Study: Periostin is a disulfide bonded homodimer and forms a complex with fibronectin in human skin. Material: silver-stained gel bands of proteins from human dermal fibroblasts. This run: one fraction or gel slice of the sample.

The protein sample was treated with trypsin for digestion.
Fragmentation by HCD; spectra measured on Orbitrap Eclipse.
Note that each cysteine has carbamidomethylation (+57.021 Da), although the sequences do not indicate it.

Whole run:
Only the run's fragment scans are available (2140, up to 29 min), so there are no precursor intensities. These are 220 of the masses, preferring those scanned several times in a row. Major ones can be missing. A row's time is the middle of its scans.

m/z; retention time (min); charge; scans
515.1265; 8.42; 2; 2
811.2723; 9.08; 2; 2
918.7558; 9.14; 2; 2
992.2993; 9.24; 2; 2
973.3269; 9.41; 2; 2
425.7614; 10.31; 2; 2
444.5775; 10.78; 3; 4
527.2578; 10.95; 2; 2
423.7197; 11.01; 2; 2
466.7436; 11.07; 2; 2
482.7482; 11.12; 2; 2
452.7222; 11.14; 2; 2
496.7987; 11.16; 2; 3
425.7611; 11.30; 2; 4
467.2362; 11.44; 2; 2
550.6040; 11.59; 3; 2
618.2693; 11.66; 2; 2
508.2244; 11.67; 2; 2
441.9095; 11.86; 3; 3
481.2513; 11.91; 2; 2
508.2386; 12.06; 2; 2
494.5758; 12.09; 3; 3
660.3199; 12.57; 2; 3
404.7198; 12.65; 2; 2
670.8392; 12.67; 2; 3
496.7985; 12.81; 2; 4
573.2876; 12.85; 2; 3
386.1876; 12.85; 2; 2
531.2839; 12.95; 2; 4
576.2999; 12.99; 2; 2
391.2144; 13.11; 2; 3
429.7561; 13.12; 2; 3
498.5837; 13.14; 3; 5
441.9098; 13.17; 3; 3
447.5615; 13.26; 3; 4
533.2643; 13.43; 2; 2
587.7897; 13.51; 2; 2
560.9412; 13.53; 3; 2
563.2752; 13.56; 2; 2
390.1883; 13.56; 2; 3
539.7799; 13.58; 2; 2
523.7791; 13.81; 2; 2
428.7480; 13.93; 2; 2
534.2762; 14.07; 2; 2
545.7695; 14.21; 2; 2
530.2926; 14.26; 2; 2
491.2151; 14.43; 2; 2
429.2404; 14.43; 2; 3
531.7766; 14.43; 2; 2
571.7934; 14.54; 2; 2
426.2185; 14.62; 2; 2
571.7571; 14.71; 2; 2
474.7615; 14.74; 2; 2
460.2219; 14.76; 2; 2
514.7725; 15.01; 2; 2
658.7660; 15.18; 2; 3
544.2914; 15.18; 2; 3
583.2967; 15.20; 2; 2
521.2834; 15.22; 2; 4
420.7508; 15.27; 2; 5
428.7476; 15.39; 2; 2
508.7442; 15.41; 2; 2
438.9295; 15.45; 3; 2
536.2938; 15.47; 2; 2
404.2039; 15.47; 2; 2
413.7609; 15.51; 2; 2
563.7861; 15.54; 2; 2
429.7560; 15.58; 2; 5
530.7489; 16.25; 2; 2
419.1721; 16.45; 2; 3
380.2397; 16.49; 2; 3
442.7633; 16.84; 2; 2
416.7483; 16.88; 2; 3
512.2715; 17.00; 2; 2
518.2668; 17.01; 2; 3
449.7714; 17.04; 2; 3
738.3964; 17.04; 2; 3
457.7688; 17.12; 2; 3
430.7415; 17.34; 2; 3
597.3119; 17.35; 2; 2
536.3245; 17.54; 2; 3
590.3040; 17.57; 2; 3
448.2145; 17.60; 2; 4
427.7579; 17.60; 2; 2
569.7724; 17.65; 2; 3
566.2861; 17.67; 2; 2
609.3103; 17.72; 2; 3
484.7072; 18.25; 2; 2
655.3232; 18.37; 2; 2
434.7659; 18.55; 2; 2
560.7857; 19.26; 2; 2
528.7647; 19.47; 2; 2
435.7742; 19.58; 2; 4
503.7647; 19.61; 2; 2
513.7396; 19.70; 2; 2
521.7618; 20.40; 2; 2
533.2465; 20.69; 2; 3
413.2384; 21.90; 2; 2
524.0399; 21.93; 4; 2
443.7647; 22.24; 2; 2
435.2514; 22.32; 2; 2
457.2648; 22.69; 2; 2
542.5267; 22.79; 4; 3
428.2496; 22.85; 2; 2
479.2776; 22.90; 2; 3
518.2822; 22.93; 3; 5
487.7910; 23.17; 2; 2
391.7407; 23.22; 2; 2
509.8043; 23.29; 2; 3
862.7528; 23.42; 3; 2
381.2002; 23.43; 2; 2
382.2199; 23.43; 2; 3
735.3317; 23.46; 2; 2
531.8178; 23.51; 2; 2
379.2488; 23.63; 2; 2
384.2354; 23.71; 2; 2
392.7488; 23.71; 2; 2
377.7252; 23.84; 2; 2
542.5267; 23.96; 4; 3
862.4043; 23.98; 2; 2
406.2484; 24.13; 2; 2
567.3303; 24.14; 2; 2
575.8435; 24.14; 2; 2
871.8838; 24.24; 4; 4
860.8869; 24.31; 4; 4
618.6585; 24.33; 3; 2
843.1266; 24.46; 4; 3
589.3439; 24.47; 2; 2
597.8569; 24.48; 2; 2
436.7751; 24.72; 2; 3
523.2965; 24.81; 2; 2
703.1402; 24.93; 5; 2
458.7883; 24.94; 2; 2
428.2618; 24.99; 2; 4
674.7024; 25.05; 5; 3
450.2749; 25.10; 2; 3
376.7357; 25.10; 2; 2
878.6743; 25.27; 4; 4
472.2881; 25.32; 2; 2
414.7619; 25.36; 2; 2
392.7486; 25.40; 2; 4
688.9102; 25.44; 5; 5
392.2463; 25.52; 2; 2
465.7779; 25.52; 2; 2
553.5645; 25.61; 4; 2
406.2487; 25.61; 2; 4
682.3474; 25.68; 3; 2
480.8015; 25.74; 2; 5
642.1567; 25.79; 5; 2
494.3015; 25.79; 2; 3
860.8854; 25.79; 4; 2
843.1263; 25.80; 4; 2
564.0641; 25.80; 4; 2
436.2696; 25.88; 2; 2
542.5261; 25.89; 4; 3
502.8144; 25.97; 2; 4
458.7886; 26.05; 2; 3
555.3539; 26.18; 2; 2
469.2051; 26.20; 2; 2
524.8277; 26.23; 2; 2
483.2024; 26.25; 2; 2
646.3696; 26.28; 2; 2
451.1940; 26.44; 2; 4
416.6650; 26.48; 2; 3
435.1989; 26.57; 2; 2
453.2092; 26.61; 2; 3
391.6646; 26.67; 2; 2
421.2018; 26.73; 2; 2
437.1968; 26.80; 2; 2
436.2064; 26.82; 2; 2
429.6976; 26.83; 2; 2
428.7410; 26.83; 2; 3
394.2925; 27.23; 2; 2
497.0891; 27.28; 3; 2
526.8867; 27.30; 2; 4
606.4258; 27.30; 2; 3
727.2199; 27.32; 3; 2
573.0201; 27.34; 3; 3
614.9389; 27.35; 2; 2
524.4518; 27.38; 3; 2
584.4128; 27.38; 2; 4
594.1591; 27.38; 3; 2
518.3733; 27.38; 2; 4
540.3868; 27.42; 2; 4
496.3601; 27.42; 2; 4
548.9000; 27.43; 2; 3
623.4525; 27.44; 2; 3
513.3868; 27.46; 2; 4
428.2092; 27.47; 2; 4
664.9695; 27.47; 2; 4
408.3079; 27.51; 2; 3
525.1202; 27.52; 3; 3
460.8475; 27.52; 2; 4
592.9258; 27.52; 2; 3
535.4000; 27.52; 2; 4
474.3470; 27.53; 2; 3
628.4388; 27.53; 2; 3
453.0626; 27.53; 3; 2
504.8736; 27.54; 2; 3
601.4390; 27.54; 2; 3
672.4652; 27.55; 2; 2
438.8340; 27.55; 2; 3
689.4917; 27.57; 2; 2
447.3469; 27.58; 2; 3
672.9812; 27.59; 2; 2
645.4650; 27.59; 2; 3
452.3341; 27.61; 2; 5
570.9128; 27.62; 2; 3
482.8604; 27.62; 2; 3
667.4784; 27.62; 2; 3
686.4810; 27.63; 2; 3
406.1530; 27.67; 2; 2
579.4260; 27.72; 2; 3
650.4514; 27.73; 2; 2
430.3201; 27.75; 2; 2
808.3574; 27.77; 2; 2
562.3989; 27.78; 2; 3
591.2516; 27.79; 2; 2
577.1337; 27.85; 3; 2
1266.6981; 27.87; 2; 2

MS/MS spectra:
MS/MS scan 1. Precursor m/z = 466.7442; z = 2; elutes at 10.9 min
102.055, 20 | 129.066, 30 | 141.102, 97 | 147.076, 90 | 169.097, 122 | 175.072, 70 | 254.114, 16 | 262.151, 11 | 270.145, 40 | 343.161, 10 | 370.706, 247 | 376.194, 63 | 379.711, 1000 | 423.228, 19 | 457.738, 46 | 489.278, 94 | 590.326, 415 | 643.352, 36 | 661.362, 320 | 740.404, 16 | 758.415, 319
Top candidate: SSPATADKR 99%
Source protein: Protein Shroom3 (SHROOM3, Q8TF72)
Fragment matches: 141.102: int PA-CO | 147.076: a2 | 169.097: int PA | 175.072: b2 | 254.114: b3-H2O | 270.145: int PAT | 343.161: b4 | 370.706: y7-H2O 2+ | 379.711: y7 2+ | 423.228: y8 2+ | 457.738: precursor-H2O 2+ | 489.278: y4 | 590.326: y5 | 643.352: y6-H2O | 661.362: y6 | 740.404: y7-H2O | 758.415: y7

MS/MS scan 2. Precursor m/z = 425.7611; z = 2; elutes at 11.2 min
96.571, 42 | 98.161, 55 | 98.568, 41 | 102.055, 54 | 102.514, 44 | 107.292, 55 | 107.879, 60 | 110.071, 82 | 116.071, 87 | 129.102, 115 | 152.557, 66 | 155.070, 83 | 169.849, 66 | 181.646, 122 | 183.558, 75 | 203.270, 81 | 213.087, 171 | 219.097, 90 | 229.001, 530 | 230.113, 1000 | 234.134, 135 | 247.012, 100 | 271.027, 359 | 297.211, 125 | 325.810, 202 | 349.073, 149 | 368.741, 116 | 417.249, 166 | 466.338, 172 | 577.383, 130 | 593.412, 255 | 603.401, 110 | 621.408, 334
Top candidate: TQKFKAK 50%
Source protein: Ankyrin repeat domain-containing protein 13B (ANKRD13B, Q86YJ7), if the peptide is right
Fragment matches: 129.102: y1-H2O | 213.087: b2-NH3 | 230.113: b2 | 417.249: precursor-NH3 2+ | 621.408: y5

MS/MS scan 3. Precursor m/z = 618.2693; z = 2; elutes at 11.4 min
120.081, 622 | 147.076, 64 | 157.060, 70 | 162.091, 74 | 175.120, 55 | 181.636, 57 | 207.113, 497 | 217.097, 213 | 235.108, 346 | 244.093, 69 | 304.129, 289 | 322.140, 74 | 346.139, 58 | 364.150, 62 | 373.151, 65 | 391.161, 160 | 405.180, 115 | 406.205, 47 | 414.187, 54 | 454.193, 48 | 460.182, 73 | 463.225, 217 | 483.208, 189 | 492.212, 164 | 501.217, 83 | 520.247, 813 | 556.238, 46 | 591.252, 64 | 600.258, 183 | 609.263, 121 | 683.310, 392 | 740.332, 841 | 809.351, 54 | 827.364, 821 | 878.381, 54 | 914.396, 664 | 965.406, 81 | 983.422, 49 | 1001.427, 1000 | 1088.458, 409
Top candidate: FSSSSGYGGGSSR 99%
Source protein: Keratin, type I cytoskeletal 9 (KRT9, P35527) (or a close relative), a common contaminant
Fragment matches: 120.081: Imm-F | 175.120: y1 | 207.113: a2 | 217.097: b2-H2O | 235.108: b2 | 304.129: b3-H2O | 322.140: b3 | 391.161: b4-H2O | 405.180: y9-H2O 2+ | 406.205: y4 | 414.187: y9 2+ | 463.225: y5 | 492.212: y11-H2O 2+ | 501.217: y11 2+ | 520.247: y6 | 609.263: precursor-H2O 2+ | 683.310: y7 | 740.332: y8 | 809.351: y9-H2O | 827.364: y9 | 914.396: y10 | 983.422: y11-H2O | 1001.427: y11 | 1088.458: y12

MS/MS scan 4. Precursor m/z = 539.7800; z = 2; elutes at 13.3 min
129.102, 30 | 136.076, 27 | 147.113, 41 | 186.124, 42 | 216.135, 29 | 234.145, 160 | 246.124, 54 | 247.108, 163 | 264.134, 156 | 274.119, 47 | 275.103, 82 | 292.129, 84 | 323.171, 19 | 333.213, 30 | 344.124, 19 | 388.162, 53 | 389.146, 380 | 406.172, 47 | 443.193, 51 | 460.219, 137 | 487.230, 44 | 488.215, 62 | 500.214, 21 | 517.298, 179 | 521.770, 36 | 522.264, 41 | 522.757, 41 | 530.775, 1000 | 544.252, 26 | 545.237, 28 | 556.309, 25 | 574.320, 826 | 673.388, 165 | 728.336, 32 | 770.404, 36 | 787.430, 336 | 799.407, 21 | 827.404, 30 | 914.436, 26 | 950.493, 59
Top candidate: QYNVGPSVSK 99%
Source protein: Fibronectin (FN1, P02751)
Fragment matches: 129.102: y1-H2O | 136.076: Imm-Y | 147.113: y1 | 216.135: y2-H2O | 234.145: y2 | 264.134: a2 | 274.119: b2-H2O | 275.103: b2-NH3 | 292.129: b2 | 333.213: y3 | 388.162: b3-H2O | 389.146: b3-NH3 | 406.172: b3 | 487.230: b4-H2O | 488.215: b4-NH3 | 517.298: y5 | 530.775: precursor-H2O 2+ | 544.252: b5-H2O | 545.237: b5-NH3 | 556.309: y6-H2O | 574.320: y6 | 673.388: y7 | 728.336: b7-H2O | 770.404: y8-NH3 | 787.430: y8 | 827.404: b8-H2O | 914.436: b9-H2O | 950.493: y9

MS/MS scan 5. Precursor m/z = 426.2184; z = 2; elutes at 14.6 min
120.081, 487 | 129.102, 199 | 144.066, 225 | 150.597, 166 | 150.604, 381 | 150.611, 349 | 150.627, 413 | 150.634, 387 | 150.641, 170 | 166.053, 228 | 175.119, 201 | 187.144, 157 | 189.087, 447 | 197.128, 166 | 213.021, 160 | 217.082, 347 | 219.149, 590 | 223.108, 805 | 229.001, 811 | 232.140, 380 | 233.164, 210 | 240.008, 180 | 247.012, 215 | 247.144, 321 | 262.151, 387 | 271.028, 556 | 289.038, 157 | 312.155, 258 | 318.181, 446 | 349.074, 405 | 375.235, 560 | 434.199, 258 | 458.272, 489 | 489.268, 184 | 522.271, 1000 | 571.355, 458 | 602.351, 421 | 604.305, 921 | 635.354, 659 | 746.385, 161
Top candidate: DTLM[Oxidation]ISR 99%
Fragment matches: 175.119: y1 | 189.087: a2 | 217.082: b2 | 262.151: y2 | 312.155: b3-H2O | 318.181: y5 2+ | 375.235: y3 | 458.272: y4-CH4SO | 522.271: y4 | 571.355: y5-CH4SO | 635.354: y5

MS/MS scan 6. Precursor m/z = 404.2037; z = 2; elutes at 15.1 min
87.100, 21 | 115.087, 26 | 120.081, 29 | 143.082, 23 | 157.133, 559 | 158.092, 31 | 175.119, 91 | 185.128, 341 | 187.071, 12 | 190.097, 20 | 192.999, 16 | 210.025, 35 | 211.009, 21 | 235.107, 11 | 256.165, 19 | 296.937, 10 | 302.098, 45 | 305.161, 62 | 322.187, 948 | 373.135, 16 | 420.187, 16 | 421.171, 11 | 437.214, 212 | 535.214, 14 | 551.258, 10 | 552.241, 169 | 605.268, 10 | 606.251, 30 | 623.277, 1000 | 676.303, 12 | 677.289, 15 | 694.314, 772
Top candidate: LAADDFR 99%
Source protein: Keratin, type I cytoskeletal 10 (KRT10, P13645) (or a close relative), a common contaminant
Fragment matches: 115.087: int AA-CO | 120.081: Imm-F | 143.082: int AA | 157.133: a2 | 158.092: y1-NH3 | 175.119: y1 | 185.128: b2 | 187.071: int AD | 256.165: b3 | 302.098: int ADD | 305.161: y2-NH3 | 322.187: y2 | 373.135: int AADD | 420.187: y3-NH3 | 437.214: y3 | 535.214: y4-NH3 | 552.241: y4 | 605.268: y5-H2O | 606.251: y5-NH3 | 623.277: y5 | 676.303: y6-H2O | 677.289: y6-NH3 | 694.314: y6

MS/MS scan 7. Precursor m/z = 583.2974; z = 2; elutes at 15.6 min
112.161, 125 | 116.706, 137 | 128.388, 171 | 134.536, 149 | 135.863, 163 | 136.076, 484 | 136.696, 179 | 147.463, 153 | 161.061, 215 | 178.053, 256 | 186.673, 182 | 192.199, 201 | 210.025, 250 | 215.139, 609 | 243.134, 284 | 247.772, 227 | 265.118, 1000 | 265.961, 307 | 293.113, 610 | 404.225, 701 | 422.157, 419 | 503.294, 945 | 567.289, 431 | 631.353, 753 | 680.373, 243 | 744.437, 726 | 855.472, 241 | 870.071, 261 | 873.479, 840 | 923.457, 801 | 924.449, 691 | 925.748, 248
Top candidate: YEELQVTAGR 99%
Source protein: Keratin, type II cytoskeletal 6A (KRT6A, P02538) (or a close relative), a common contaminant
Fragment matches: 136.076: Imm-Y | 215.139: int EL-CO | 243.134: int EL | 265.118: a2 | 293.113: b2 | 404.225: y4 | 422.157: b3 | 503.294: y5 | 631.353: y6 | 744.437: y7 | 855.472: y8-H2O | 873.479: y8

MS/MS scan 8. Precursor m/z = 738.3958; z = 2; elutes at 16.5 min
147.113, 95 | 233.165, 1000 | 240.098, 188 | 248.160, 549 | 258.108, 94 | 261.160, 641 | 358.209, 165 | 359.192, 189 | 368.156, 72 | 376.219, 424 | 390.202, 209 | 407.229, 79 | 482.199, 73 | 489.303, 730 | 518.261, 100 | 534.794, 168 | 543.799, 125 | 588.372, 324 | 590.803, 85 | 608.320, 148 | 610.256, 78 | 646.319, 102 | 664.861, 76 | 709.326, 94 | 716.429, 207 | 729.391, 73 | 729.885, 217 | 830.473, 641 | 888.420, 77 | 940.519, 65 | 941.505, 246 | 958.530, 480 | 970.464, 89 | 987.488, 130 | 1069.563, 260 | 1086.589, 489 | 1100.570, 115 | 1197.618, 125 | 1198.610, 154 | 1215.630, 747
Top candidate: FLEQQNQVLQTK 99%
Source protein: Keratin, type II cytoskeletal 1 (KRT1, P04264) (or a close relative), a common contaminant
Fragment matches: 147.113: y1 | 233.165: a2 | 240.098: int EQ-H2O | 248.160: y2 | 258.108: int EQ | 261.160: b2 | 358.209: y3-H2O | 359.192: y3-NH3 | 376.219: y3 | 390.202: b3 | 407.229: y7-NH3 2+ | 489.303: y4 | 518.261: b4 | 534.794: y9-H2O 2+ | 543.799: y9 2+ | 588.372: y5 | 608.320: y10 2+ | 646.319: b5 | 664.861: y11 2+ | 716.429: y6 | 729.391: precursor-H2O 2+ | 729.885: precursor-NH3 2+ | 830.473: y7 | 888.420: b7 | 940.519: y8-H2O | 941.505: y8-NH3 | 958.530: y8 | 970.464: b8-NH3 | 987.488: b8 | 1069.563: y9-NH3 | 1086.589: y9 | 1100.570: b9 | 1197.618: y10-H2O | 1198.610: y10-NH3 | 1215.630: y10

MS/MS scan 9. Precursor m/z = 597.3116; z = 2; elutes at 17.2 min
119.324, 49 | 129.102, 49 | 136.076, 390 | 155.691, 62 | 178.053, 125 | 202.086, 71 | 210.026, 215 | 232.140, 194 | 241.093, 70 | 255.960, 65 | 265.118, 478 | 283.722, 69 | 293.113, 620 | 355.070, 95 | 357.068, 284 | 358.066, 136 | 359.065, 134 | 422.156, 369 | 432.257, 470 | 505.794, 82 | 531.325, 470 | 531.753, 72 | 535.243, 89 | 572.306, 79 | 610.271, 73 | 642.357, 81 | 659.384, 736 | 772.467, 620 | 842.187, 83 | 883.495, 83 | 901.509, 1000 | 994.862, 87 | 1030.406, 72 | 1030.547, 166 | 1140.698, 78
Top candidate: YEELQVTVGR 99%
Source protein: Keratin, type II cytoskeletal 2 epidermal (KRT2, P35908) (or a close relative), a common contaminant
Fragment matches: 136.076: Imm-Y | 232.140: y2 | 265.118: a2 | 293.113: b2 | 422.156: b3 | 432.257: y4 | 531.325: y5 | 535.243: b4 | 642.357: y6-NH3 | 659.384: y6 | 772.467: y7 | 883.495: y8-H2O | 901.509: y8 | 1030.547: y9

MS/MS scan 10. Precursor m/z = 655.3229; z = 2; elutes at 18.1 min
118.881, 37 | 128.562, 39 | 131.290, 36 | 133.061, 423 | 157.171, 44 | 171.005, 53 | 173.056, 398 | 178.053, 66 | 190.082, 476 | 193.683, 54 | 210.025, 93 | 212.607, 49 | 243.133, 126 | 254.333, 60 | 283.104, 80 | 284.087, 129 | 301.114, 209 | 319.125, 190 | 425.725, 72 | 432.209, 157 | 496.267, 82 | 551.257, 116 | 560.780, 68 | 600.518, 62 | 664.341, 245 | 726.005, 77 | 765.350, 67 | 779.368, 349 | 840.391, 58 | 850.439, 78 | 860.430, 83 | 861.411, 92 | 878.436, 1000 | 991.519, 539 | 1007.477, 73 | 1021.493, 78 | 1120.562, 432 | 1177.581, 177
Top candidate: LGEHNIDVLEGN 98%
Source protein: Trypsin (P00761, Sus scrofa), a common contaminant
Fragment matches: 133.061: y1 | 173.056: y2-NH3 | 190.082: y2 | 243.133: int LE | 301.114: y3-H2O | 319.125: y3 | 432.209: y4 | 496.267: b9 2+ | 551.257: b5 | 560.780: b10 2+ | 664.341: b6 | 779.368: b7 | 850.439: a8 | 860.430: b8-H2O | 861.411: b8-NH3 | 878.436: b8 | 991.519: b9 | 1120.562: b10 | 1177.581: b11

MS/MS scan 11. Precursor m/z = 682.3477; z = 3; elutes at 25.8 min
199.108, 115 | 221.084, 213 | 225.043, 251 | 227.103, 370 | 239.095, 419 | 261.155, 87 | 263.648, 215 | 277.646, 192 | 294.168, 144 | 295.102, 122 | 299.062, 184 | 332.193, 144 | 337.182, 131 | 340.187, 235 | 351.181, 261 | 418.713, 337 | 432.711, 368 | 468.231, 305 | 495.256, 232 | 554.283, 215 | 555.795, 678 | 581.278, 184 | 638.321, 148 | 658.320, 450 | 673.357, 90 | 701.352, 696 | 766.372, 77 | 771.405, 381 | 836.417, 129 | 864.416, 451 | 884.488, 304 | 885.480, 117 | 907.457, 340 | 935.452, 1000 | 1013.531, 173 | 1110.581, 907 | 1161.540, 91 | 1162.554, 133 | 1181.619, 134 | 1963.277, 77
Top candidate: RHPYFYAPELLYYANK 99%
Source protein: Albumin (ALB, P02769, Bos taurus), a common contaminant
Fragment matches: 199.108: int PE-CO | 227.103: int PE | 261.155: y2 | 277.646: b4 2+ | 294.168: b2 | 332.193: y3 | 340.187: int PEL | 351.181: b5 2+ | 432.711: b6 2+ | 468.231: b7 2+ | 495.256: y4 | 554.283: b4 | 555.795: y9 2+ | 581.278: b9 2+ | 658.320: y5 | 673.357: a5 | 701.352: b5 | 771.405: y6 | 836.417: a6 | 864.416: b6 | 884.488: y7 | 907.457: a7 | 935.452: b7 | 1013.531: y8 | 1110.581: y9 | 1161.540: b9 | 1181.619: y10

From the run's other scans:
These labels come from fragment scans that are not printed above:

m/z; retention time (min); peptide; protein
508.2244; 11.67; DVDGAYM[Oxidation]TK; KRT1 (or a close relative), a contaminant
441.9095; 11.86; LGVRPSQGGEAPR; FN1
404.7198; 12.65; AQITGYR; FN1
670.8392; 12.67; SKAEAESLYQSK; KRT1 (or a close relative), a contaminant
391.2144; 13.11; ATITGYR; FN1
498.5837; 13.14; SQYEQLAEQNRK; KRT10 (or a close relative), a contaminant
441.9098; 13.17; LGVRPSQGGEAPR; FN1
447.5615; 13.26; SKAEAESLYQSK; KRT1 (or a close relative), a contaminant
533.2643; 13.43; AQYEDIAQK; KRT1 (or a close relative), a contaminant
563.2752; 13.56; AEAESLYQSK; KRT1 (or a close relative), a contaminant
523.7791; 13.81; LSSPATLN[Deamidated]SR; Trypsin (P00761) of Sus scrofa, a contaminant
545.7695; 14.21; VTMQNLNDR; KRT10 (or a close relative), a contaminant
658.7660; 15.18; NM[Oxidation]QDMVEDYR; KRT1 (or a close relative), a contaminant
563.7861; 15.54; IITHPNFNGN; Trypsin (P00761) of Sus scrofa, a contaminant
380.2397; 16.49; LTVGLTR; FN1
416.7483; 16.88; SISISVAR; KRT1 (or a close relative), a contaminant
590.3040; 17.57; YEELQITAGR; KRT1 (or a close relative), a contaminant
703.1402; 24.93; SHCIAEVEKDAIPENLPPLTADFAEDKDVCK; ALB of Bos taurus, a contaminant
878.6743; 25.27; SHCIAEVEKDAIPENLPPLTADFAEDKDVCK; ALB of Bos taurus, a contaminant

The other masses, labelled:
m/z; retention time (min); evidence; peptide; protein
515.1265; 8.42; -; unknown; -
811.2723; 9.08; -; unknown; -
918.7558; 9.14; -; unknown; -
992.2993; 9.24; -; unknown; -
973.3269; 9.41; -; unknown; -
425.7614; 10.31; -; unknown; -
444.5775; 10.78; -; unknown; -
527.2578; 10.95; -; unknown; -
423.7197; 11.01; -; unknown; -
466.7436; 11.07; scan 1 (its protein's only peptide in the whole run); SSPATADKR; SHROOM3 (rests on one peptide)
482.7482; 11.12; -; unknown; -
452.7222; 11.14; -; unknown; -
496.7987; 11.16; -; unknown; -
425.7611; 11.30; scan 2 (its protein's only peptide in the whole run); TQKFKAK (only a guess); ANKRD13B, if the peptide is right (rests on one peptide)
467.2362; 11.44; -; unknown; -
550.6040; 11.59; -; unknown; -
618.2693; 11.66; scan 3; FSSSSGYGGGSSR; KRT9 (or a close relative), a contaminant
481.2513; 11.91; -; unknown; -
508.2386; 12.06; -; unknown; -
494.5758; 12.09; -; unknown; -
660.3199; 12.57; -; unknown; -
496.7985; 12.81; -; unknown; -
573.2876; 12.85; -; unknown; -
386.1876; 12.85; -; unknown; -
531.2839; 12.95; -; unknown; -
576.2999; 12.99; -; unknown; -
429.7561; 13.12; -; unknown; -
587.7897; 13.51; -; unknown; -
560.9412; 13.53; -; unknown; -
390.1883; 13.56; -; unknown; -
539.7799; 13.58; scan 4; QYNVGPSVSK; FN1
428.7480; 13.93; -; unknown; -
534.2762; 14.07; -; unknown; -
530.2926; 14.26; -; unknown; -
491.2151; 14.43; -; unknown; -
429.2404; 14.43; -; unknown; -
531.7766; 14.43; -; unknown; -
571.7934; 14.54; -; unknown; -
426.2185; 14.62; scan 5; DTLM[Oxidation]ISR; -
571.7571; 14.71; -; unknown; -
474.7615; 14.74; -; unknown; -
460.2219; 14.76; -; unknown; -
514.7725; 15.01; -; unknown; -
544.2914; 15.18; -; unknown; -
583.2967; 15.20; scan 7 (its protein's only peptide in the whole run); YEELQVTAGR; KRT6A (or a close relative), a contaminant (rests on one peptide)
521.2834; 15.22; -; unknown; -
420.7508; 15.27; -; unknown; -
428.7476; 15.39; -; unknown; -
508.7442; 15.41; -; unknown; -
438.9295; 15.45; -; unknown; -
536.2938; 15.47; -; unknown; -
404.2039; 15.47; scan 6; LAADDFR; KRT10 (or a close relative), a contaminant
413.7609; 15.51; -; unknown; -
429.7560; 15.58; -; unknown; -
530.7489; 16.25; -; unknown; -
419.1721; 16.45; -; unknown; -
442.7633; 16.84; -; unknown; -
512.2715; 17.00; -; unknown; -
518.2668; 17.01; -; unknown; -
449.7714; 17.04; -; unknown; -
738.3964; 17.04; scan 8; FLEQQNQVLQTK; KRT1 (or a close relative), a contaminant
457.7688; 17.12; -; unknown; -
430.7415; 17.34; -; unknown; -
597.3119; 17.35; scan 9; YEELQVTVGR; KRT2 (or a close relative), a contaminant
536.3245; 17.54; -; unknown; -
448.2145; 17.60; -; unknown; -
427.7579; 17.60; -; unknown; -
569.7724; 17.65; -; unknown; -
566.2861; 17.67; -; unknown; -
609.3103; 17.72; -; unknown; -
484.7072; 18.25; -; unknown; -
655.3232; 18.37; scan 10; LGEHNIDVLEGN; Trypsin (P00761) of Sus scrofa, a contaminant
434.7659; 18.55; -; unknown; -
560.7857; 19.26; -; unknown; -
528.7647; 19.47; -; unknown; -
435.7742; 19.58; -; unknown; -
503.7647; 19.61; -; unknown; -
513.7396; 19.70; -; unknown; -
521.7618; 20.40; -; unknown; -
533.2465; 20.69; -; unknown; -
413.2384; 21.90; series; probably an ethoxylated polymer, in a series 44.026 Da apart in neutral mass; -
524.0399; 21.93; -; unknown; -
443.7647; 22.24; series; probably an ethoxylated polymer, in a series 44.026 Da apart in neutral mass; -
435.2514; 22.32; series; probably an ethoxylated polymer, in a series 44.026 Da apart in neutral mass; -
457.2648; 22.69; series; probably an ethoxylated polymer, in a series 44.026 Da apart in neutral mass; -
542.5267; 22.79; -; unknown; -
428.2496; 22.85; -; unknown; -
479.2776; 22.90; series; probably an ethoxylated polymer, in a series 44.026 Da apart in neutral mass; -
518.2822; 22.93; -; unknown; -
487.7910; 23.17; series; probably an ethoxylated polymer, in a series 44.026 Da apart in neutral mass; -
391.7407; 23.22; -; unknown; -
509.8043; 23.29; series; probably an ethoxylated polymer, in a series 44.026 Da apart in neutral mass; -
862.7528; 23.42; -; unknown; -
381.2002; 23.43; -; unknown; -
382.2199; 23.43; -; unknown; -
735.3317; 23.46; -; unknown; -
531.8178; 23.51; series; probably an ethoxylated polymer, in a series 44.026 Da apart in neutral mass; -
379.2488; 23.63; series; probably an ethoxylated polymer, in a series 44.026 Da apart in neutral mass; -
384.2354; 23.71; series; probably an ethoxylated polymer, in a series 44.026 Da apart in neutral mass; -
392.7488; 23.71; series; probably an ethoxylated polymer, in a series 44.026 Da apart in neutral mass; -
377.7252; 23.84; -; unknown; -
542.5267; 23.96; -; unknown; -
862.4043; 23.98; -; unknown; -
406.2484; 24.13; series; probably an ethoxylated polymer, in a series 44.026 Da apart in neutral mass; -
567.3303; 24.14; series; probably an ethoxylated polymer, in a series 44.026 Da apart in neutral mass; -
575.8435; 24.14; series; probably an ethoxylated polymer, in a series 44.026 Da apart in neutral mass; -
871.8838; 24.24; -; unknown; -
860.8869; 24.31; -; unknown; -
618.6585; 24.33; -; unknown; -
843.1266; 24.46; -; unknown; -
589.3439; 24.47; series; probably an ethoxylated polymer, in a series 44.026 Da apart in neutral mass; -
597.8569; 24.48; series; probably an ethoxylated polymer, in a series 44.026 Da apart in neutral mass; -
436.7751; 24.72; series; probably an ethoxylated polymer, in a series 44.026 Da apart in neutral mass; -
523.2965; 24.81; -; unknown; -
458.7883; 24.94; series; probably an ethoxylated polymer, in a series 44.026 Da apart in neutral mass; -
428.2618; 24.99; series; probably an ethoxylated polymer, in a series 44.026 Da apart in neutral mass; -
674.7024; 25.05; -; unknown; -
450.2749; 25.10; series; probably an ethoxylated polymer, in a series 44.026 Da apart in neutral mass; -
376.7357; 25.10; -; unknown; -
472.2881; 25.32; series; probably an ethoxylated polymer, in a series 44.026 Da apart in neutral mass; -
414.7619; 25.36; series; probably an ethoxylated polymer, in a series 44.026 Da apart in neutral mass; -
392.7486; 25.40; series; probably an ethoxylated polymer, in a series 44.026 Da apart in neutral mass; -
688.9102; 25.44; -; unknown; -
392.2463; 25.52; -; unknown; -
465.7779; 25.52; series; probably an ethoxylated polymer, in a series 44.026 Da apart in neutral mass; -
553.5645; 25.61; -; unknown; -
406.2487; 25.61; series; probably an ethoxylated polymer, in a series 44.026 Da apart in neutral mass; -
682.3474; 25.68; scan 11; RHPYFYAPELLYYANK; ALB of Bos taurus, a contaminant
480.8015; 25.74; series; probably an ethoxylated polymer, in a series 44.026 Da apart in neutral mass; -
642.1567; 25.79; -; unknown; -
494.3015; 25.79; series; probably an ethoxylated polymer, in a series 44.026 Da apart in neutral mass; -
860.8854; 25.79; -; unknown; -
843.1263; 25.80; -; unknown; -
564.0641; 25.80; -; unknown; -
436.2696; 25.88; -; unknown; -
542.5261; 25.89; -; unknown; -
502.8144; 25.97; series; probably an ethoxylated polymer, in a series 44.026 Da apart in neutral mass; -
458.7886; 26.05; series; probably an ethoxylated polymer, in a series 44.026 Da apart in neutral mass; -
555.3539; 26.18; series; probably an ethoxylated polymer, in a series 44.026 Da apart in neutral mass; -
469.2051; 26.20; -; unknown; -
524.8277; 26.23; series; probably an ethoxylated polymer, in a series 44.026 Da apart in neutral mass; -
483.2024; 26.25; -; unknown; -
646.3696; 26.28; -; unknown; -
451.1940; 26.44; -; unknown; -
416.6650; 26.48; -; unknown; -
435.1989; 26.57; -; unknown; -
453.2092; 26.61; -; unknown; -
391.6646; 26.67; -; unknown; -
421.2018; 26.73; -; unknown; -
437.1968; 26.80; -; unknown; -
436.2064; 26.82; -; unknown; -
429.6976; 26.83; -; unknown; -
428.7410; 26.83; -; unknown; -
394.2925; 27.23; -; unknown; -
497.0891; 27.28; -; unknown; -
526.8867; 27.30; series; probably an ethoxylated polymer, in a series 44.026 Da apart in neutral mass; -
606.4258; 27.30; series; probably an ethoxylated polymer, in a series 44.026 Da apart in neutral mass; -
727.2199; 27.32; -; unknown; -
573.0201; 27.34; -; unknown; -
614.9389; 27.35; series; probably an ethoxylated polymer, in a series 44.026 Da apart in neutral mass; -
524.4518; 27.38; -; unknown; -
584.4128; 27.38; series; probably an ethoxylated polymer, in a series 44.026 Da apart in neutral mass; -
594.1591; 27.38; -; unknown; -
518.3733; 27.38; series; probably an ethoxylated polymer, in a series 44.026 Da apart in neutral mass; -
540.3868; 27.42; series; probably an ethoxylated polymer, in a series 44.026 Da apart in neutral mass; -
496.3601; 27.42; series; probably an ethoxylated polymer, in a series 44.026 Da apart in neutral mass; -
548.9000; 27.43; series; probably an ethoxylated polymer, in a series 44.026 Da apart in neutral mass; -
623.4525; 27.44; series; probably an ethoxylated polymer, in a series 44.026 Da apart in neutral mass; -
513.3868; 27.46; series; probably an ethoxylated polymer, in a series 44.026 Da apart in neutral mass; -
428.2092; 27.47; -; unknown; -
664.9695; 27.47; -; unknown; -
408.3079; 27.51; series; probably an ethoxylated polymer, in a series 44.026 Da apart in neutral mass; -
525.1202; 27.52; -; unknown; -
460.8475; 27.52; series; probably an ethoxylated polymer, in a series 44.026 Da apart in neutral mass; -
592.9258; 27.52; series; probably an ethoxylated polymer, in a series 44.026 Da apart in neutral mass; -
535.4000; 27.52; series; probably an ethoxylated polymer, in a series 44.026 Da apart in neutral mass; -
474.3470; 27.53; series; probably an ethoxylated polymer, in a series 44.026 Da apart in neutral mass; -
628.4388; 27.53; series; probably an ethoxylated polymer, in a series 44.026 Da apart in neutral mass; -
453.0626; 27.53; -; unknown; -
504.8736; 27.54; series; probably an ethoxylated polymer, in a series 44.026 Da apart in neutral mass; -
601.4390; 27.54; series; probably an ethoxylated polymer, in a series 44.026 Da apart in neutral mass; -
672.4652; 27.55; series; probably an ethoxylated polymer, in a series 44.026 Da apart in neutral mass; -
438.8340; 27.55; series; probably an ethoxylated polymer, in a series 44.026 Da apart in neutral mass; -
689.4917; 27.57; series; probably an ethoxylated polymer, in a series 44.026 Da apart in neutral mass; -
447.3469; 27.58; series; probably an ethoxylated polymer, in a series 44.026 Da apart in neutral mass; -
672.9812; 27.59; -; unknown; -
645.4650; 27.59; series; probably an ethoxylated polymer, in a series 44.026 Da apart in neutral mass; -
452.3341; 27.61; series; probably an ethoxylated polymer, in a series 44.026 Da apart in neutral mass; -
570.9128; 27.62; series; probably an ethoxylated polymer, in a series 44.026 Da apart in neutral mass; -
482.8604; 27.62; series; probably an ethoxylated polymer, in a series 44.026 Da apart in neutral mass; -
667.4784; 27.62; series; probably an ethoxylated polymer, in a series 44.026 Da apart in neutral mass; -
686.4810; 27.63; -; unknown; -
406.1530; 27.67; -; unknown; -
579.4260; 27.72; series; probably an ethoxylated polymer, in a series 44.026 Da apart in neutral mass; -
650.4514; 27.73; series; probably an ethoxylated polymer, in a series 44.026 Da apart in neutral mass; -
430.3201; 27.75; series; probably an ethoxylated polymer, in a series 44.026 Da apart in neutral mass; -
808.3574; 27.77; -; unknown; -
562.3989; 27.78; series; probably an ethoxylated polymer, in a series 44.026 Da apart in neutral mass; -
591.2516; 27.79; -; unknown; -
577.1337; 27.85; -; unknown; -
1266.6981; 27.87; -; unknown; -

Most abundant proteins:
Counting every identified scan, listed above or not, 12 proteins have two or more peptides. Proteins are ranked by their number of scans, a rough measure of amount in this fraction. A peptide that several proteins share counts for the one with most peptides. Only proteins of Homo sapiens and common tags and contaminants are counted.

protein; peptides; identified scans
Trypsin (P00761, Sus scrofa), a common contaminant; 12; 92
Keratin, type II cytoskeletal 1 (KRT1, P04264), a common contaminant; 21; 40
Fibronectin (FN1, P02751); 26; 37
Keratin, type I cytoskeletal 10 (KRT10, P13645), a common contaminant; 15; 25
Albumin (ALB, P02769, Bos taurus), a common contaminant; 6; 14
Keratin, type II cytoskeletal 2 epidermal (KRT2, P35908), a common contaminant; 12; 13
Keratin, type I cytoskeletal 9 (KRT9, P35527), a common contaminant; 9; 12
Dermcidin (DCD, P81605), a common contaminant; 3; 3
Keratin, type II cytoskeletal 5 (KRT5, P13647), a common contaminant; 2; 2
Albumin (ALB, P02768); 2; 2
Keratin, type I cytoskeletal 14 (KRT14, P02533) (or a close relative), a common contaminant; 2; 2
Beta-lactoglobulin (LGB, P02754, Bos taurus), a common contaminant; 2; 2